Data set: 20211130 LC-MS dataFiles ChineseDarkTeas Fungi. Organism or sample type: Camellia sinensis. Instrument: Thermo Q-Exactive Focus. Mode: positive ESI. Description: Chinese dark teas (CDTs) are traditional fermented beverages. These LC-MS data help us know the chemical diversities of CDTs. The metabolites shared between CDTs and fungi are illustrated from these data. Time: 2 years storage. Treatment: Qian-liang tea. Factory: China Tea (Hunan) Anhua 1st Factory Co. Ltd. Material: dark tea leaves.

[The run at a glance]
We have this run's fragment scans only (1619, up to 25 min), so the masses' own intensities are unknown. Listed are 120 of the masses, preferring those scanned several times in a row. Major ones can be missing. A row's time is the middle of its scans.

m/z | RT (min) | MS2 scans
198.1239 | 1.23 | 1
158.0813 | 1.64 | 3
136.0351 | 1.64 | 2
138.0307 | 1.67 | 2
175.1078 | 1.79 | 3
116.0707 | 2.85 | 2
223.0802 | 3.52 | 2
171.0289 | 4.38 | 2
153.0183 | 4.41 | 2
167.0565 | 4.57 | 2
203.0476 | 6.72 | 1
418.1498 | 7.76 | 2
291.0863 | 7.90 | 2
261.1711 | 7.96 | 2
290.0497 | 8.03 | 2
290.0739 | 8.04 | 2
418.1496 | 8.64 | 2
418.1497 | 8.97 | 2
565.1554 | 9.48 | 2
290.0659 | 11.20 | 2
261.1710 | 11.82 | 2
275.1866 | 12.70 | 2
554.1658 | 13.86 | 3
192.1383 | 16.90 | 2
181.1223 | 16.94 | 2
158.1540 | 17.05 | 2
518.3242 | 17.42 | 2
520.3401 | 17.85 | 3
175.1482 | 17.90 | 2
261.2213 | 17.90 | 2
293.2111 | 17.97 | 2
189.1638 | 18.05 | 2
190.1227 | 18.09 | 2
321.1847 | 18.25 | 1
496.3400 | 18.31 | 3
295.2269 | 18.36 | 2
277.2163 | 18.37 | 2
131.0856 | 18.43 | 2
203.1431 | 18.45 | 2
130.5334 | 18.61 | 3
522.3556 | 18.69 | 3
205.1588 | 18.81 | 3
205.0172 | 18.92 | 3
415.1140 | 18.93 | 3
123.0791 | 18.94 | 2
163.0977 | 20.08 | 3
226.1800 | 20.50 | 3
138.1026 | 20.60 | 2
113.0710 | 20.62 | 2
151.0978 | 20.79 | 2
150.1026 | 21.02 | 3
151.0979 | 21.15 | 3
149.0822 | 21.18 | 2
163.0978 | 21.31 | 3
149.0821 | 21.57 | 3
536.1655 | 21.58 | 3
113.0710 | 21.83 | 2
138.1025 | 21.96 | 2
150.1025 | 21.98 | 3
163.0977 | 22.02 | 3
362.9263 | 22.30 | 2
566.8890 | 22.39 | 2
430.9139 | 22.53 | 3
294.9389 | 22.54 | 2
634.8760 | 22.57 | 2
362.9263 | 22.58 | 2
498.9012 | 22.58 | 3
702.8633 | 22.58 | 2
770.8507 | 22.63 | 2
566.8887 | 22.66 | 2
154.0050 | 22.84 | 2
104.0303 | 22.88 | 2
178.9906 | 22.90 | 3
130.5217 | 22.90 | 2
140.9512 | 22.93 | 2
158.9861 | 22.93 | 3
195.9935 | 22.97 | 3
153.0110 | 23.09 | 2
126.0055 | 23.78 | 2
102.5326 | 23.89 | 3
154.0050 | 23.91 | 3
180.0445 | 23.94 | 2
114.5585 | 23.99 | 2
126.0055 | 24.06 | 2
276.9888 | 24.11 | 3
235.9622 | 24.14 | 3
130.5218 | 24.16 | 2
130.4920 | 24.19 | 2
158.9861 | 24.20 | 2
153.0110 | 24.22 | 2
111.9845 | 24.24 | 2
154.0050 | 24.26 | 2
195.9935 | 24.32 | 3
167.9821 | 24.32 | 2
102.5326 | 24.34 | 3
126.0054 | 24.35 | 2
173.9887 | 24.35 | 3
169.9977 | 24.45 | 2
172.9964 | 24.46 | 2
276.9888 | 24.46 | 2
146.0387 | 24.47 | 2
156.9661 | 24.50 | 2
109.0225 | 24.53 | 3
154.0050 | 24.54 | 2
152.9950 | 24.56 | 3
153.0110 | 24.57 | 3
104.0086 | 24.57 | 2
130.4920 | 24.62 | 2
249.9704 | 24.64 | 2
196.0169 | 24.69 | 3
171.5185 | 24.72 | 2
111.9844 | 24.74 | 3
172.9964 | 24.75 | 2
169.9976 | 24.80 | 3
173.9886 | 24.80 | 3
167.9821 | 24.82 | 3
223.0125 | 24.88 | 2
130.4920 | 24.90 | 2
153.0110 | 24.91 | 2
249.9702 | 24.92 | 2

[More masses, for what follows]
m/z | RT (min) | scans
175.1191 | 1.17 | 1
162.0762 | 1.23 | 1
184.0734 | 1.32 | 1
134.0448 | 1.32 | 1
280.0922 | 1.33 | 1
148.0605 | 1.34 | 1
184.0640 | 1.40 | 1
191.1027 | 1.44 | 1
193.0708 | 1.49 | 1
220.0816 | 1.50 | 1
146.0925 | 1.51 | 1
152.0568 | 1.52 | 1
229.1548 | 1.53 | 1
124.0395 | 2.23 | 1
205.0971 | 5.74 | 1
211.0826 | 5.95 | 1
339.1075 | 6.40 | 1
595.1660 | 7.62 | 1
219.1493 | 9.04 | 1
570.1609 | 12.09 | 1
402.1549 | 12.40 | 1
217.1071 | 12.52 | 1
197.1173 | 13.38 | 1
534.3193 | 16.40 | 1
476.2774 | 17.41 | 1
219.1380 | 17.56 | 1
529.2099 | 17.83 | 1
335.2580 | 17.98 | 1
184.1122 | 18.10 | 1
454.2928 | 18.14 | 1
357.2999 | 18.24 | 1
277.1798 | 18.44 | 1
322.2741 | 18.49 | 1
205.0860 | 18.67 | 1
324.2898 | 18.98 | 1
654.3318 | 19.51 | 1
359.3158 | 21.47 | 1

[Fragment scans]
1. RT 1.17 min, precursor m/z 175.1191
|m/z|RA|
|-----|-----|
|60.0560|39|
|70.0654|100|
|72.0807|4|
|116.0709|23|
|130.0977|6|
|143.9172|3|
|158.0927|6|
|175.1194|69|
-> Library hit: Arginine; C6H14N4O2; [M+H]+; N=C(N)NCCCC(N)C(=O)O. Class: Organic acids and derivatives / Carboxylic acids and derivatives.
Peaks:
70.0654: C4H8N+
72.0807: C4H10N+
116.0709: C5H10NO2+ (piece *CCCC(N)C(=O)O)
130.0977: C5H12N3O+ (CH3NO lost)
158.0927: C6H12N3O2+ (NH3 lost)
175.1194: precursor

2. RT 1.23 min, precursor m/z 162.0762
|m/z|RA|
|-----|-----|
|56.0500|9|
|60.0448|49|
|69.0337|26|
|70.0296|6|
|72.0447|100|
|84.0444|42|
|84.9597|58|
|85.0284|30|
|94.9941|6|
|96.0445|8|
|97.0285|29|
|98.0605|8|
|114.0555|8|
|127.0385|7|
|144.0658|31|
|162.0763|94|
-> Tentatively 2-amino-3,4,5,6-tetrahydroxyhexanal, NC(C=O)C(O)C(O)C(O)CO or a related isomer (C6H13NO5, [M+H-H2O]+).
Peaks:
56.0500: C3H6N+
60.0448: C2H6NO+
69.0337: C4H5O+ (C2H7NO3 lost)
70.0296: C3H4NO+ (C3H8O3 lost)
72.0447: C3H6NO+ (C3H6O3 lost)
84.0444: C4H6NO+ (C2H6O3 lost)
85.0284: C4H5O2+ (C2H7NO2 lost)
96.0445: C5H6NO+
97.0285: C5H5O2+
98.0605: C5H8NO+ (CH2O2 + H2O lost)
114.0555: C5H8NO2+ (CH4O2 lost)
127.0385: C6H7O3+ (H2O + NH3 lost)
144.0658: C6H10NO3+ (H2O lost)
162.0763: precursor

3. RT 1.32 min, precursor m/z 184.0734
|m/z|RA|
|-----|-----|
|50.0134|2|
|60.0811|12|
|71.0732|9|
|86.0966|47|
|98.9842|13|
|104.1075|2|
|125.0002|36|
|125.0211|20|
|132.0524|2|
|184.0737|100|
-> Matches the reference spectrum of Phosphocholine. Formula C5H15NO4P, ion [M]+, structure C[N+](C)(C)CCOP(=O)(O)O. Belongs to Organic nitrogen compounds > Organonitrogen compounds.
Peaks:
60.0811: C3H10N+ protonated trimethylamine
86.0966: C5H12N+ (H3PO4 lost)
98.9842: H4O4P+ (C5H11N lost)
104.1075: C5H14NO+ choline
125.0002: C2H6O4P+ (C3H9N lost)
184.0737: precursor

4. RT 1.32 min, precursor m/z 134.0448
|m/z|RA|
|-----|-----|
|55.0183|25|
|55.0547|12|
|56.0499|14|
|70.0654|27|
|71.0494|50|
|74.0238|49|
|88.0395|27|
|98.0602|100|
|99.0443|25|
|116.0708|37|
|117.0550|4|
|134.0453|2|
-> [M+H]+ of C4H7NO4: Aspartic acid, NC(CC(=O)O)C(=O)O.

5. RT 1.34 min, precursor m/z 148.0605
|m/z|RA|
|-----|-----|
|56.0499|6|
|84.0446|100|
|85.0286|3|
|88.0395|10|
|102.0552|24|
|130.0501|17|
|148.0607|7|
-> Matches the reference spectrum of glutamic acid. Formula C5H9NO4, ion [M+H]+, structure NC(CCC(=O)O)C(=O)O. Compound class: Organic acids and derivatives / Carboxylic acids and derivatives.
Peaks:
56.0499: C3H6N+ (C2H4O4 lost)
84.0446: C4H6NO+ (CH2O2 + H2O lost)
85.0286: C4H5O2+ (CH5NO2 lost)
102.0552: C4H8NO2+ (CH2O2 lost)
130.0501: C5H8NO3+ (H2O lost)
148.0607: precursor

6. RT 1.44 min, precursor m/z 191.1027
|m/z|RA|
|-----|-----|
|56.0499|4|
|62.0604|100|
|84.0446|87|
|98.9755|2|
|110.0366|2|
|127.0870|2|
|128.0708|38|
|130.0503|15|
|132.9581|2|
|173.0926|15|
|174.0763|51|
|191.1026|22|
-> Tentatively n5-(2-hydroxyethyl)-l-glutamine, NC(CCC(=O)NCCO)C(=O)O (C7H14N2O4, [M+H]+). Likely class: Carboxylic acids and derivatives.
Peaks:
56.0499: C3H6N+
62.0604: C2H8NO+
84.0446: C4H6NO+
128.0708: C6H10NO2+ (CH5NO2 lost)
130.0503: C5H8NO3+ (C2H7NO lost)
173.0926: C7H13N2O3+ (H2O lost)
174.0763: C7H12NO4+ (NH3 lost)
191.1026: precursor
Structure candidates for C7H14N2O4 [M+H]+, most likely first:
n5-(2-hydroxyethyl)-l-glutamine, NC(CCC(=O)NCCO)C(=O)O (0.65)
2-amino-5-(2-aminoethoxy)-5-oxopentanoic acid, NCCOC(=O)CCC(N)C(=O)O (0.12)
none of these (0.23)

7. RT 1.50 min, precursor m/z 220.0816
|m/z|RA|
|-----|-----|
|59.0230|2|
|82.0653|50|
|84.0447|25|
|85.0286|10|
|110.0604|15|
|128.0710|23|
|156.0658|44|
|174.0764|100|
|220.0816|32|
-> Level 2: C8H13NO6 | [M+H]+ | CC(NC(CCC(=O)O)C(=O)O)C(=O)O.
Peaks:
82.0653: C5H8N+
84.0447: C4H6NO+
85.0286: C4H5O2+
110.0604: C6H8NO+
128.0710: C6H10NO2+ (C2H4O4 lost)
156.0658: C7H10NO3+ (CH2O2 + H2O lost)
174.0764: C7H12NO4+ (CH2O2 lost)
220.0816: precursor

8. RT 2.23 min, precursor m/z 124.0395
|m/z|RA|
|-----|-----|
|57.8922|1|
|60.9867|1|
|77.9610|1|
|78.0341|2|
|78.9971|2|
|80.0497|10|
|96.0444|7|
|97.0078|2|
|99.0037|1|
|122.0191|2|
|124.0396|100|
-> Likely nicotinic acid, O=C(O)c1cccnc1 (C6H5NO2, [M+H]+). Likely class: Pyridines and derivatives.
Peaks:
78.0341: C5H4N+ (CH2O2 lost)
80.0497: C5H6N+ (CO2 lost)
96.0444: C5H6NO+ (CO lost)
124.0396: precursor
Structure candidates for C6H5NO2 [M+H]+, most likely first:
nicotinic acid, O=C(O)c1cccnc1 (0.87)
none of these (0.13)

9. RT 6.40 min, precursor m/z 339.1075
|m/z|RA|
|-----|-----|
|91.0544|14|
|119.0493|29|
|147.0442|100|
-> Tentatively 4-P-Coumaroylquinic acid, O=C(C=Cc1ccc(O)cc1)OC1C(O)CC(O)(C(=O)O)CC1O or a related isomer (C16H18O8, [M+H]+).
Peaks:
91.0544: C7H7+
119.0493: C8H7O+
147.0442: C9H7O2+

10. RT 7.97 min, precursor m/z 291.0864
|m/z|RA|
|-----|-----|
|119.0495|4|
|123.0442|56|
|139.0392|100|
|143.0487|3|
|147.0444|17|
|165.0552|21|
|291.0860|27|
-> Likely epicatechin, Oc1cc(O)c2c(c1)OC(c1ccc(O)c(O)c1)C(O)C2 or a close isomer (C15H14O6, [M+H]+). Likely class: Flavonoids.
Peaks:
119.0495: C8H7O+
123.0442: C7H7O2+
139.0392: C7H7O3+
147.0444: C9H7O2+
165.0552: C9H9O3+
291.0860: precursor
Structure candidates for C15H14O6 [M+H]+, most likely first:
epicatechin, Oc1cc(O)c2c(c1)OC(c1ccc(O)c(O)c1)C(O)C2 (0.49)
none of these (0.51)

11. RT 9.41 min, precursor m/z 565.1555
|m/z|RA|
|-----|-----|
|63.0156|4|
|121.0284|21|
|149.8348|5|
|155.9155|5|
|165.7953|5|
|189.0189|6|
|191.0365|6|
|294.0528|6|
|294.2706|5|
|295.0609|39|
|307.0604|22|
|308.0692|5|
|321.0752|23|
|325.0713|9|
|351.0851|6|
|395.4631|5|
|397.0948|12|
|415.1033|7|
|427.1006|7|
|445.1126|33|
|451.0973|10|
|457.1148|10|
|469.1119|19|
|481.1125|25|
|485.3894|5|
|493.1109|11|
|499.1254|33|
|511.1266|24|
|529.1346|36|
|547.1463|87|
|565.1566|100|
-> Tentative: Schaftoside (C26H28O14, [M+H]+), O=c1cc(-c2ccc(O)cc2)oc2c(C3OCC(O)C(O)C3O)c(O)c(C3OC(CO)C(O)C(O)C3O)c(O)c12, or a close isomer. Class: Phenylpropanoids and polyketides / Flavonoids.
Peaks:
415.1033: C21H19O9+
445.1126: C22H21O10+
457.1148: C23H21O10+
481.1125: C25H21O10+
499.1254: C25H23O11+
529.1346: C26H25O12+ (2 H2O lost)
547.1463: C26H27O13+ (H2O lost)
565.1566: precursor

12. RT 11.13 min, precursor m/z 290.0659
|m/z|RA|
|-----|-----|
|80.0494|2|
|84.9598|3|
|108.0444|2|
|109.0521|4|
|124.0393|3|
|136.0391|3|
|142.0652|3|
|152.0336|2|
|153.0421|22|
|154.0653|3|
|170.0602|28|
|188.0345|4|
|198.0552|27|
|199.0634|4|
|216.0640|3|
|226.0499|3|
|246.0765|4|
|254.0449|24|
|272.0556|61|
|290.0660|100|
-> Tentatively 5-(3-carboxy-4-hydroxyanilino)-2-hydroxybenzoic acid, O=C(O)c1cc(Nc2ccc(O)c(C(=O)O)c2)ccc1O (C14H11NO6, [M+H]+). Likely class: Benzene and substituted derivatives.
Peaks:
124.0393: C6H6NO2+
136.0391: C7H6NO2+
142.0652: C10H8N+
153.0421: C7H7NO3+•
154.0653: C11H8N+
170.0602: C11H8NO+
188.0345: C10H6NO3+
198.0552: C12H8NO2+ (C2H4O4 lost)
226.0499: C13H8NO3+ (CH2O2 + H2O lost)
246.0765: C13H12NO4+ (CO2 lost)
254.0449: C14H8NO4+ (2 H2O lost)
272.0556: C14H10NO5+ (H2O lost)
290.0660: precursor
Structure candidates for C14H11NO6 [M+H]+, most likely first:
5-(3-carboxy-4-hydroxyanilino)-2-hydroxybenzoic acid, O=C(O)c1cc(Nc2ccc(O)c(C(=O)O)c2)ccc1O (0.53)
3-(5-carboxy-2-hydroxyanilino)-4-hydroxybenzoic acid, O=C(O)c1ccc(O)c(Nc2cc(C(=O)O)ccc2O)c1 (0.11)
O=C(O)c1cccc(O)c1Nc1c(O)cccc1C(=O)O (in silico) (0.03)
none of these (0.33)

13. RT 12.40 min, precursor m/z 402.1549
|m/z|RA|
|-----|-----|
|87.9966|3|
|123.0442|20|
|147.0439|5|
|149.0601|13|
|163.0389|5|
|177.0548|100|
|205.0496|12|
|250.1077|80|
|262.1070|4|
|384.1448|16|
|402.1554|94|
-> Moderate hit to Puerins I-IV, OC1Cc2c(O)cc(O)c(C3CCC(=O)N3CC)c2OC1c1ccc(O)c(O)c1; C21H23NO7 as [M+H]+. The formula is firmer than the structure. (Phenylpropanoids and polyketides > Flavonoids).
Peaks:
123.0442: C7H7O2+
163.0389: C9H7O3+
177.0548: C10H9O3+
205.0496: C11H9O4+
250.1077: C13H16NO4+
262.1070: C14H16NO4+
384.1448: C21H22NO6+ (H2O lost)
402.1554: precursor

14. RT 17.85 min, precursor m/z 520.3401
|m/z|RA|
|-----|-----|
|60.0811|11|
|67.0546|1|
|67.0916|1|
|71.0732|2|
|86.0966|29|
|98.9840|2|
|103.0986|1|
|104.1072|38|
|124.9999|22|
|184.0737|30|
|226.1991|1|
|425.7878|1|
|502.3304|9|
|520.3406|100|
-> [M+H]+ of LPC 18:2, C26H50NO7P (rule-based lipid annotation).
Peaks:
60.0811: C3H10N+
86.0966: C5H12N+
98.9840: H4O4P+
104.1072: C5H14NO+
124.9999: C2H6O4P+
184.0737: C5H15NO4P+
502.3304: C26H49NO6P+ (H2O lost)
520.3406: precursor

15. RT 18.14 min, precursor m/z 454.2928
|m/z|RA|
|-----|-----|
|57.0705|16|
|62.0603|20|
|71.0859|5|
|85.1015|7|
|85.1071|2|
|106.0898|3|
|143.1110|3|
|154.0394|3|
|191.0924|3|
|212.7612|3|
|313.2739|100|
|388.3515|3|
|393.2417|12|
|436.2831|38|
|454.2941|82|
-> Fragments are those of a lysophosphatidylethanolamine. Mass fits LPE 16:0, C21H44NO7P, as [M+H]+.
Peaks:
57.0705: C4H9+
62.0603: C2H8NO+
71.0859: C5H11+
85.1015: C6H13+
313.2739: C19H37O3+
393.2417: C19H38O6P+ (C2H7NO lost)
436.2831: C21H43NO6P+ (H2O lost)
454.2941: precursor

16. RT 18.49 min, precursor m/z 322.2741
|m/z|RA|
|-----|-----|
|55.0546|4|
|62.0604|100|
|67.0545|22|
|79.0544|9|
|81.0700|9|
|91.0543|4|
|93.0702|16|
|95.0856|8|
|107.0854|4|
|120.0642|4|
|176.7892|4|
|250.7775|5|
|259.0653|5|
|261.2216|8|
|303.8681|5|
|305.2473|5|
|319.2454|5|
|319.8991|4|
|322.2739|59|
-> NAE 18:3, C20H35NO2, [M+H]+; N-acylethanolamine by its class-specific fragments. Double-bond position and branching are not determined.
Peaks:
62.0604: C2H8NO+
67.0545: C5H7+
79.0544: C6H7+
81.0700: C6H9+
91.0543: C7H7+
93.0702: C7H9+
95.0856: C7H11+
107.0854: C8H11+
261.2216: C18H29O+ (C2H7NO lost)
305.2473: C20H33O2+ (NH3 lost)
322.2739: precursor

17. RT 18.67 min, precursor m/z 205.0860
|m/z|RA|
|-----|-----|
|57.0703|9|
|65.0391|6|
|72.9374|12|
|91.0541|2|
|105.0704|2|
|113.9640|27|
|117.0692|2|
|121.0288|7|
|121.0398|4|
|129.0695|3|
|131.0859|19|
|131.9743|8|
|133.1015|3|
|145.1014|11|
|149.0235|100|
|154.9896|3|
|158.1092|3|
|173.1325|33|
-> Likely Monobutyl phthalate, CCCCOC(=O)c1ccccc1C(=O)O (C12H14O4, [M+H-H2O]+).
Peaks:
57.0703: C4H9+ (piece *CCCC)
65.0391: C5H5+
121.0288: C7H5O2+ (piece *c1ccccc1C(=O)O)
131.0859: C10H11+ (C2H2O3 lost)
149.0235: C8H5O3+ (piece *C(=O)c1ccccc1C(=O)O)
Structure candidates for C12H14O4 [M+H-H2O]+, most likely first:
Monobutyl phthalate, CCCCOC(=O)c1ccccc1C(=O)O (0.70)
none of these (0.30)

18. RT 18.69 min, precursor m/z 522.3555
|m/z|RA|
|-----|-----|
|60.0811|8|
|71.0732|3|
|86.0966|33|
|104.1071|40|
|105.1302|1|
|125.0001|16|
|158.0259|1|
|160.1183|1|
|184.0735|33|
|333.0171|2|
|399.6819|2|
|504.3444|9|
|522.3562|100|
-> Lipid: LPC 18:1 (C26H52NO7P, [M+H]+).
Peaks:
60.0811: C3H10N+
86.0966: C5H12N+
104.1071: C5H14NO+
125.0001: C2H6O4P+
184.0735: C5H15NO4P+
504.3444: C26H51NO6P+ (H2O lost)
522.3562: precursor

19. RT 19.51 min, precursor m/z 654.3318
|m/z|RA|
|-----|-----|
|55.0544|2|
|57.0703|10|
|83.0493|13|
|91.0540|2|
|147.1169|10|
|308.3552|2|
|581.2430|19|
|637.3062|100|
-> Tentatively CC(C)(C)c1ccc(OP2(=O)OCC3(CO2)COP(=O)(Oc2ccc(C(C)(C)C)cc2C(C)(C)C)OC3)c(C(C)(C)C)c1 (C33H50O8P2, [M+NH4]+). A better scan would help confirm this.
Peaks:
57.0703: C4H9+
83.0493: C5H7O+
147.1169: C11H15+
581.2430: C29H43O8P2+ (C4H11N lost)
637.3062: C33H51O8P2+ (NH3 lost)
Structure candidates for C33H50O8P2 [M+NH4]+, most likely first:
CC(C)(C)c1ccc(OP2(=O)OCC3(CO2)COP(=O)(Oc2ccc(C(C)(C)C)cc2C(C)(C)C)OC3)c(C(C)(C)C)c1 (0.57)
none of these (0.43)

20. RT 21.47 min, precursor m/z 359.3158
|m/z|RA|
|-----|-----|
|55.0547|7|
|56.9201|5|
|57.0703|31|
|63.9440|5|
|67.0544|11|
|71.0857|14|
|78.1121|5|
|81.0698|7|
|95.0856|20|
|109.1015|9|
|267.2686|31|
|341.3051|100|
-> Probably MG 18:0, C21H42O4, as [M+H]+.
Peaks:
55.0547: C4H7+
57.0703: C4H9+
67.0544: C5H7+
71.0857: C5H11+
81.0698: C6H9+
95.0856: C7H11+
109.1015: C8H13+
267.2686: C18H35O+ (C3H8O3 lost)
341.3051: C21H41O3+ (H2O lost)

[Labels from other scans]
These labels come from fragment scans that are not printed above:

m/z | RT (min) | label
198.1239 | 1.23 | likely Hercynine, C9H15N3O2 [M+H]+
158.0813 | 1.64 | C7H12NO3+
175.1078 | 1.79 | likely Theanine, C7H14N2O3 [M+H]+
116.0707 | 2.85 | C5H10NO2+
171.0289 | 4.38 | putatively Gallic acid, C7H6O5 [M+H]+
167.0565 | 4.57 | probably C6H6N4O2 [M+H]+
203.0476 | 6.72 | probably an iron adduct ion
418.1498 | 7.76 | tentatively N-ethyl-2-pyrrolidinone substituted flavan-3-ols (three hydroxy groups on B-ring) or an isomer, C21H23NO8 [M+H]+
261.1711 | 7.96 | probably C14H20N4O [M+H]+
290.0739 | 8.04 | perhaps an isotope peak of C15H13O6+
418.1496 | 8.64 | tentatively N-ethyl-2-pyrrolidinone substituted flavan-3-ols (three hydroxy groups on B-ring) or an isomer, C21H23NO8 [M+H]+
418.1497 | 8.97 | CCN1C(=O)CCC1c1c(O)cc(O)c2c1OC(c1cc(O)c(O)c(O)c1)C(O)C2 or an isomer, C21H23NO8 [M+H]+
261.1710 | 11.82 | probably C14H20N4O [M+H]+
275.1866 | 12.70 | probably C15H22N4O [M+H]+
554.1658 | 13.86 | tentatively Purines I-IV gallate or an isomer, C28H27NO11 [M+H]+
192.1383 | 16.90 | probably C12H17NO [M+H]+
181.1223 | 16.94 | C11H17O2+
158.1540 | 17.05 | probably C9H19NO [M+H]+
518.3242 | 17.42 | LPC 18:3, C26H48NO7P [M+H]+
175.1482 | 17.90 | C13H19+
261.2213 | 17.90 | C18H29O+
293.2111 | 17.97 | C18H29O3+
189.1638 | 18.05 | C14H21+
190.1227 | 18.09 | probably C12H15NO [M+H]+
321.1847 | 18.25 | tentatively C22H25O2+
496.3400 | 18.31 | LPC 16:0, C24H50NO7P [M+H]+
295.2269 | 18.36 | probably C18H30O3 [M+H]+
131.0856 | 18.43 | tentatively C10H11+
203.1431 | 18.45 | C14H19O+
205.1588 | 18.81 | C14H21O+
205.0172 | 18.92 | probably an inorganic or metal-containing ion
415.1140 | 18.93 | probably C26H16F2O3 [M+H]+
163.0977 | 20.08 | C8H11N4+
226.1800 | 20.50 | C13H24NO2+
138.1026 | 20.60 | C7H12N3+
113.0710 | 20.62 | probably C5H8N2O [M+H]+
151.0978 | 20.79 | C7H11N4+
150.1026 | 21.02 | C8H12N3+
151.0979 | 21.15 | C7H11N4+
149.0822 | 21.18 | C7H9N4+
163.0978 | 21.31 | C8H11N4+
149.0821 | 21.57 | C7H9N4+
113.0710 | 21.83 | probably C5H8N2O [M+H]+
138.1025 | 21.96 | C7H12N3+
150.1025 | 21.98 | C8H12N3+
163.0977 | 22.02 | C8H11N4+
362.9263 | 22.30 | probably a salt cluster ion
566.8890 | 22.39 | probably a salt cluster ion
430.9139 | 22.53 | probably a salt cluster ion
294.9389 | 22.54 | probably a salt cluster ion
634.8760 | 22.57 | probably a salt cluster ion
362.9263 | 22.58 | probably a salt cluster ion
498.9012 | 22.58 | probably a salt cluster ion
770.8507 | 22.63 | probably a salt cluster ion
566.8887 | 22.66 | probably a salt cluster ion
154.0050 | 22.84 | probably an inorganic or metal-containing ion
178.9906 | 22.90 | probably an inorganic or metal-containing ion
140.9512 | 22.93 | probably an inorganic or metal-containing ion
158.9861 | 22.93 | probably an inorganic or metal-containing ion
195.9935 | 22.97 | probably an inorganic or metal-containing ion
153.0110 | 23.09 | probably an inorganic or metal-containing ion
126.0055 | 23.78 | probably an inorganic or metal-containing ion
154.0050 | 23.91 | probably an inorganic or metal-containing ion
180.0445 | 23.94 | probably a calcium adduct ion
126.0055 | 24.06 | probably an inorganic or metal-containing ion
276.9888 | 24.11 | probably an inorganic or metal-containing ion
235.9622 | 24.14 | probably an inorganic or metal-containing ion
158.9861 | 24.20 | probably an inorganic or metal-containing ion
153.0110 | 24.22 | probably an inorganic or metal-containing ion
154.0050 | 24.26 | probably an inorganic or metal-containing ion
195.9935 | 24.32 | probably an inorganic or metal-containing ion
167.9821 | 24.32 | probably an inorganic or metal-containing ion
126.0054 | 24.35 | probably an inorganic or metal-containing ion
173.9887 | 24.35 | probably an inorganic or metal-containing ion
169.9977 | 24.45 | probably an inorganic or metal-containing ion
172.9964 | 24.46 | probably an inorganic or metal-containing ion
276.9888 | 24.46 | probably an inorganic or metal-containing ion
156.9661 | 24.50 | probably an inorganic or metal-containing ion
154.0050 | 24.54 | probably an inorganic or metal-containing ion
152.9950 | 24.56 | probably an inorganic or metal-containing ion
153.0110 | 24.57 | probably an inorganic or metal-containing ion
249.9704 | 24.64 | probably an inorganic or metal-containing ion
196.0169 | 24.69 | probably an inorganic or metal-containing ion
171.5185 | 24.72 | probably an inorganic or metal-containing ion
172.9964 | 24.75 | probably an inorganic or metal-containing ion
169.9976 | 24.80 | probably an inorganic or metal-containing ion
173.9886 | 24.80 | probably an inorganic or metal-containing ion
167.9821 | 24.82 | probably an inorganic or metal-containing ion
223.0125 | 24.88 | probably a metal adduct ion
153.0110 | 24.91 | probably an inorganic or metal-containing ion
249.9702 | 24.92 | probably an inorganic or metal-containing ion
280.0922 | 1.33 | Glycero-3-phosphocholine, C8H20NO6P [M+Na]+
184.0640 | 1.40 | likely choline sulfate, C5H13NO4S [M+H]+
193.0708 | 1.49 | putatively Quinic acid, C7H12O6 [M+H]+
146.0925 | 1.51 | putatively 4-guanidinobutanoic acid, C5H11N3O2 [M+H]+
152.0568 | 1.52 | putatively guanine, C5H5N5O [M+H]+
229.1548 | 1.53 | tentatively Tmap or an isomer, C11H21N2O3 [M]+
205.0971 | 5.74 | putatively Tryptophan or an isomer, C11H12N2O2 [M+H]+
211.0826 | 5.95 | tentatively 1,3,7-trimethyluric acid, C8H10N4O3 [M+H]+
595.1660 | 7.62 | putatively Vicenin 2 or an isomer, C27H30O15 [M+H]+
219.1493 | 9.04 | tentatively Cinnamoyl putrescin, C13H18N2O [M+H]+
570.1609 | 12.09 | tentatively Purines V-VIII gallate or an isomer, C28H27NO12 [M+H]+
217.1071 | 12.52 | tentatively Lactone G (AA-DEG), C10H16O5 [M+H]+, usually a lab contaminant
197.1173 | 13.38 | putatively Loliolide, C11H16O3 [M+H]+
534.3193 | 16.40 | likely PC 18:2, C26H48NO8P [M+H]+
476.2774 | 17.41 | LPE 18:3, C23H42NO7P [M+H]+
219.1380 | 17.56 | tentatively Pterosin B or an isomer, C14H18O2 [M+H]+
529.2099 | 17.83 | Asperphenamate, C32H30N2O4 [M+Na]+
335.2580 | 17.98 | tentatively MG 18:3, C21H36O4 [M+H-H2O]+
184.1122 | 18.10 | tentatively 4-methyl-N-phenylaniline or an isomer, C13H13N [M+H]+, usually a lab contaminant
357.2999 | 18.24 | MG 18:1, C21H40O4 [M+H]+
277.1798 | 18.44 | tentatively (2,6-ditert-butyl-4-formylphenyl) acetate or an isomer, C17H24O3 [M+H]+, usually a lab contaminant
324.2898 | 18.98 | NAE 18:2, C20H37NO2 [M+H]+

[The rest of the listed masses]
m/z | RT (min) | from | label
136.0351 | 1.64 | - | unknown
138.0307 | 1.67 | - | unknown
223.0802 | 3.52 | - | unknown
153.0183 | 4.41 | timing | probably [M+H-H2O]+ of the molecule that gives 171.0289 (putatively Gallic acid)
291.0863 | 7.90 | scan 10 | likely epicatechin or an isomer, C15H14O6 [M+H]+
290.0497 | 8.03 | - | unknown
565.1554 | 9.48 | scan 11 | tentatively Schaftoside or an isomer, C26H28O14 [M+H]+
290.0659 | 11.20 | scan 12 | tentatively 5-(3-carboxy-4-hydroxyanilino)-2-hydroxybenzoic acid, C14H11NO6 [M+H]+
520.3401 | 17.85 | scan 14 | LPC 18:2, C26H50NO7P [M+H]+
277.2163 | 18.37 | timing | probably [M+H-H2O]+ of the molecule that gives 295.2269 (C18H30O3)
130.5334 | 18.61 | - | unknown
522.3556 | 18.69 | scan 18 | LPC 18:1, C26H52NO7P [M+H]+
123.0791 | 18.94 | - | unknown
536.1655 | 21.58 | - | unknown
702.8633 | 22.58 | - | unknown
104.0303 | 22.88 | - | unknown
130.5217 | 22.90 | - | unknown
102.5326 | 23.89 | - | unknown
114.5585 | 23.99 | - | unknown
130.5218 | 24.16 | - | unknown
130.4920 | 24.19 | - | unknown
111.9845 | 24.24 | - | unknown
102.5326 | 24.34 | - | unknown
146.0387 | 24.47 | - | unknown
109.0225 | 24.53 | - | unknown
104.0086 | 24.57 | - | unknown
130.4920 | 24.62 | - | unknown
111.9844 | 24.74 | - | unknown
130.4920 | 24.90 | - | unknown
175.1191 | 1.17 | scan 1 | putatively Arginine, C6H14N4O2 [M+H]+
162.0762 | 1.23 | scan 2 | tentatively 2-amino-3,4,5,6-tetrahydroxyhexanal or an isomer, C6H13NO5 [M+H-H2O]+
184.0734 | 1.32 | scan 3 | putatively Phosphocholine, C5H15NO4P [M]+
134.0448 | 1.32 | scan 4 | likely Aspartic acid, C4H7NO4 [M+H]+
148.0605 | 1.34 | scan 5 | putatively glutamic acid, C5H9NO4 [M+H]+
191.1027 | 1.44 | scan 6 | tentatively n5-(2-hydroxyethyl)-l-glutamine, C7H14N2O4 [M+H]+
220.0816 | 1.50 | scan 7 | putatively CC(NC(CCC(=O)O)C(=O)O)C(=O)O, C8H13NO6 [M+H]+
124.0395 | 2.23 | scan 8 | likely nicotinic acid, C6H5NO2 [M+H]+
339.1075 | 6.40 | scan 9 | tentatively 4-P-Coumaroylquinic acid or an isomer, C16H18O8 [M+H]+
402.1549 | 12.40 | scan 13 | tentatively Puerins I-IV or an isomer, C21H23NO7 [M+H]+
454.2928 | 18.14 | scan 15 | LPE 16:0, C21H44NO7P [M+H]+
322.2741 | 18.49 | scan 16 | NAE 18:3, C20H35NO2 [M+H]+
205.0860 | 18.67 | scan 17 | likely Monobutyl phthalate, C12H14O4 [M+H-H2O]+, usually a lab contaminant
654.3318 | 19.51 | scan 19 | tentatively CC(C)(C)c1ccc(OP2(=O)OCC3(CO2)COP(=O)(Oc2ccc(C(C)(C)C)cc2C(C)(C)C)OC3)c(C(C)(C)C)c1, C33H50O8P2 [M+NH4]+, usually a lab contaminant
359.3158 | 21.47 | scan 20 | likely MG 18:0, C21H42O4 [M+H]+

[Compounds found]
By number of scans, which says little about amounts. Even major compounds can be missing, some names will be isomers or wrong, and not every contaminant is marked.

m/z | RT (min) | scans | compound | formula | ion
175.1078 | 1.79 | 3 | likely Theanine | C7H14N2O3 | [M+H]+
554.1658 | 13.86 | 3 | tentatively Purines I-IV gallate or an isomer | C28H27NO11 | [M+H]+
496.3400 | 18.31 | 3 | LPC 16:0 | C24H50NO7P | [M+H]+
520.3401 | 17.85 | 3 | LPC 18:2 | C26H50NO7P | [M+H]+
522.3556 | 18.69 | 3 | LPC 18:1 | C26H52NO7P | [M+H]+
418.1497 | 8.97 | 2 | CCN1C(=O)CCC1c1c(O)cc(O)c2c1OC(c1cc(O)c(O)c(O)c1)C(O)C2 or an isomer | C21H23NO8 | [M+H]+
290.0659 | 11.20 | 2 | tentatively 5-(3-carboxy-4-hydroxyanilino)-2-hydroxybenzoic acid | C14H11NO6 | [M+H]+
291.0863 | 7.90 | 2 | likely epicatechin or an isomer | C15H14O6 | [M+H]+
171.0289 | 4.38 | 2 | putatively Gallic acid | C7H6O5 | [M+H]+
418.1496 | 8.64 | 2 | tentatively N-ethyl-2-pyrrolidinone substituted flavan-3-ols (three hydroxy groups on B-ring) or an isomer | C21H23NO8 | [M+H]+
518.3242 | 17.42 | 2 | LPC 18:3 | C26H48NO7P | [M+H]+
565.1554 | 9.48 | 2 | tentatively Schaftoside or an isomer | C26H28O14 | [M+H]+
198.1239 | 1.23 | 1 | likely Hercynine | C9H15N3O2 | [M+H]+
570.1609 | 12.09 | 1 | tentatively Purines V-VIII gallate or an isomer | C28H27NO12 | [M+H]+
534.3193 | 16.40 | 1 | likely PC 18:2 | C26H48NO8P | [M+H]+
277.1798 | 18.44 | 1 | tentatively (2,6-ditert-butyl-4-formylphenyl) acetate or an isomer, usually a lab contaminant | C17H24O3 | [M+H]+
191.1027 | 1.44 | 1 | tentatively n5-(2-hydroxyethyl)-l-glutamine | C7H14N2O4 | [M+H]+
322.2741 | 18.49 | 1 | NAE 18:3 | C20H35NO2 | [M+H]+
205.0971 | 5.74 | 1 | putatively Tryptophan or an isomer | C11H12N2O2 | [M+H]+
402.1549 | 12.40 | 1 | tentatively Puerins I-IV or an isomer | C21H23NO7 | [M+H]+
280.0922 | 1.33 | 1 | Glycero-3-phosphocholine | C8H20NO6P | [M+Na]+
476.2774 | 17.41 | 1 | LPE 18:3 | C23H42NO7P | [M+H]+
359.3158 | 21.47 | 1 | likely MG 18:0 | C21H42O4 | [M+H]+
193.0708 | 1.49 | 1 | putatively Quinic acid | C7H12O6 | [M+H]+
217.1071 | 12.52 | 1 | tentatively Lactone G (AA-DEG), usually a lab contaminant | C10H16O5 | [M+H]+
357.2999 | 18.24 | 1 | MG 18:1 | C21H40O4 | [M+H]+
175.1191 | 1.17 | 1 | putatively Arginine | C6H14N4O2 | [M+H]+
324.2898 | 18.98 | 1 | NAE 18:2 | C20H37NO2 | [M+H]+
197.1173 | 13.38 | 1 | putatively Loliolide | C11H16O3 | [M+H]+
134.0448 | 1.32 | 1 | likely Aspartic acid | C4H7NO4 | [M+H]+
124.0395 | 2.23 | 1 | likely nicotinic acid | C6H5NO2 | [M+H]+
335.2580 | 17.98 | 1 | tentatively MG 18:3 | C21H36O4 | [M+H-H2O]+
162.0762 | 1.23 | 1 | tentatively 2-amino-3,4,5,6-tetrahydroxyhexanal or an isomer | C6H13NO5 | [M+H-H2O]+
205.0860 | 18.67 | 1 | likely Monobutyl phthalate, usually a lab contaminant | C12H14O4 | [M+H-H2O]+
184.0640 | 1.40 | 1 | likely choline sulfate | C5H13NO4S | [M+H]+
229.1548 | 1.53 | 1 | tentatively Tmap or an isomer | C11H21N2O3 | [M]+
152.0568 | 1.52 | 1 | putatively guanine | C5H5N5O | [M+H]+
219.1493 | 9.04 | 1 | tentatively Cinnamoyl putrescin | C13H18N2O | [M+H]+
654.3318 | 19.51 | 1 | tentatively CC(C)(C)c1ccc(OP2(=O)OCC3(CO2)COP(=O)(Oc2ccc(C(C)(C)C)cc2C(C)(C)C)OC3)c(C(C)(C)C)c1, usually a lab contaminant | C33H50O8P2 | [M+NH4]+
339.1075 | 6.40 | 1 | tentatively 4-P-Coumaroylquinic acid or an isomer | C16H18O8 | [M+H]+
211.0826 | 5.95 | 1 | tentatively 1,3,7-trimethyluric acid | C8H10N4O3 | [M+H]+
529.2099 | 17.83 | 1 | Asperphenamate | C32H30N2O4 | [M+Na]+
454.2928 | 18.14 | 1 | LPE 16:0 | C21H44NO7P | [M+H]+
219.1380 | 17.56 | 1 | tentatively Pterosin B or an isomer | C14H18O2 | [M+H]+
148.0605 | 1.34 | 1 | putatively glutamic acid | C5H9NO4 | [M+H]+
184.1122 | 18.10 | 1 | tentatively 4-methyl-N-phenylaniline or an isomer, usually a lab contaminant | C13H13N | [M+H]+
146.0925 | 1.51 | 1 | putatively 4-guanidinobutanoic acid | C5H11N3O2 | [M+H]+
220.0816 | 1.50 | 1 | putatively CC(NC(CCC(=O)O)C(=O)O)C(=O)O | C8H13NO6 | [M+H]+
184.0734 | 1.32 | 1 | putatively Phosphocholine | C5H15NO4P | [M]+
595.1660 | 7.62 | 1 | putatively Vicenin 2 or an isomer | C27H30O15 | [M+H]+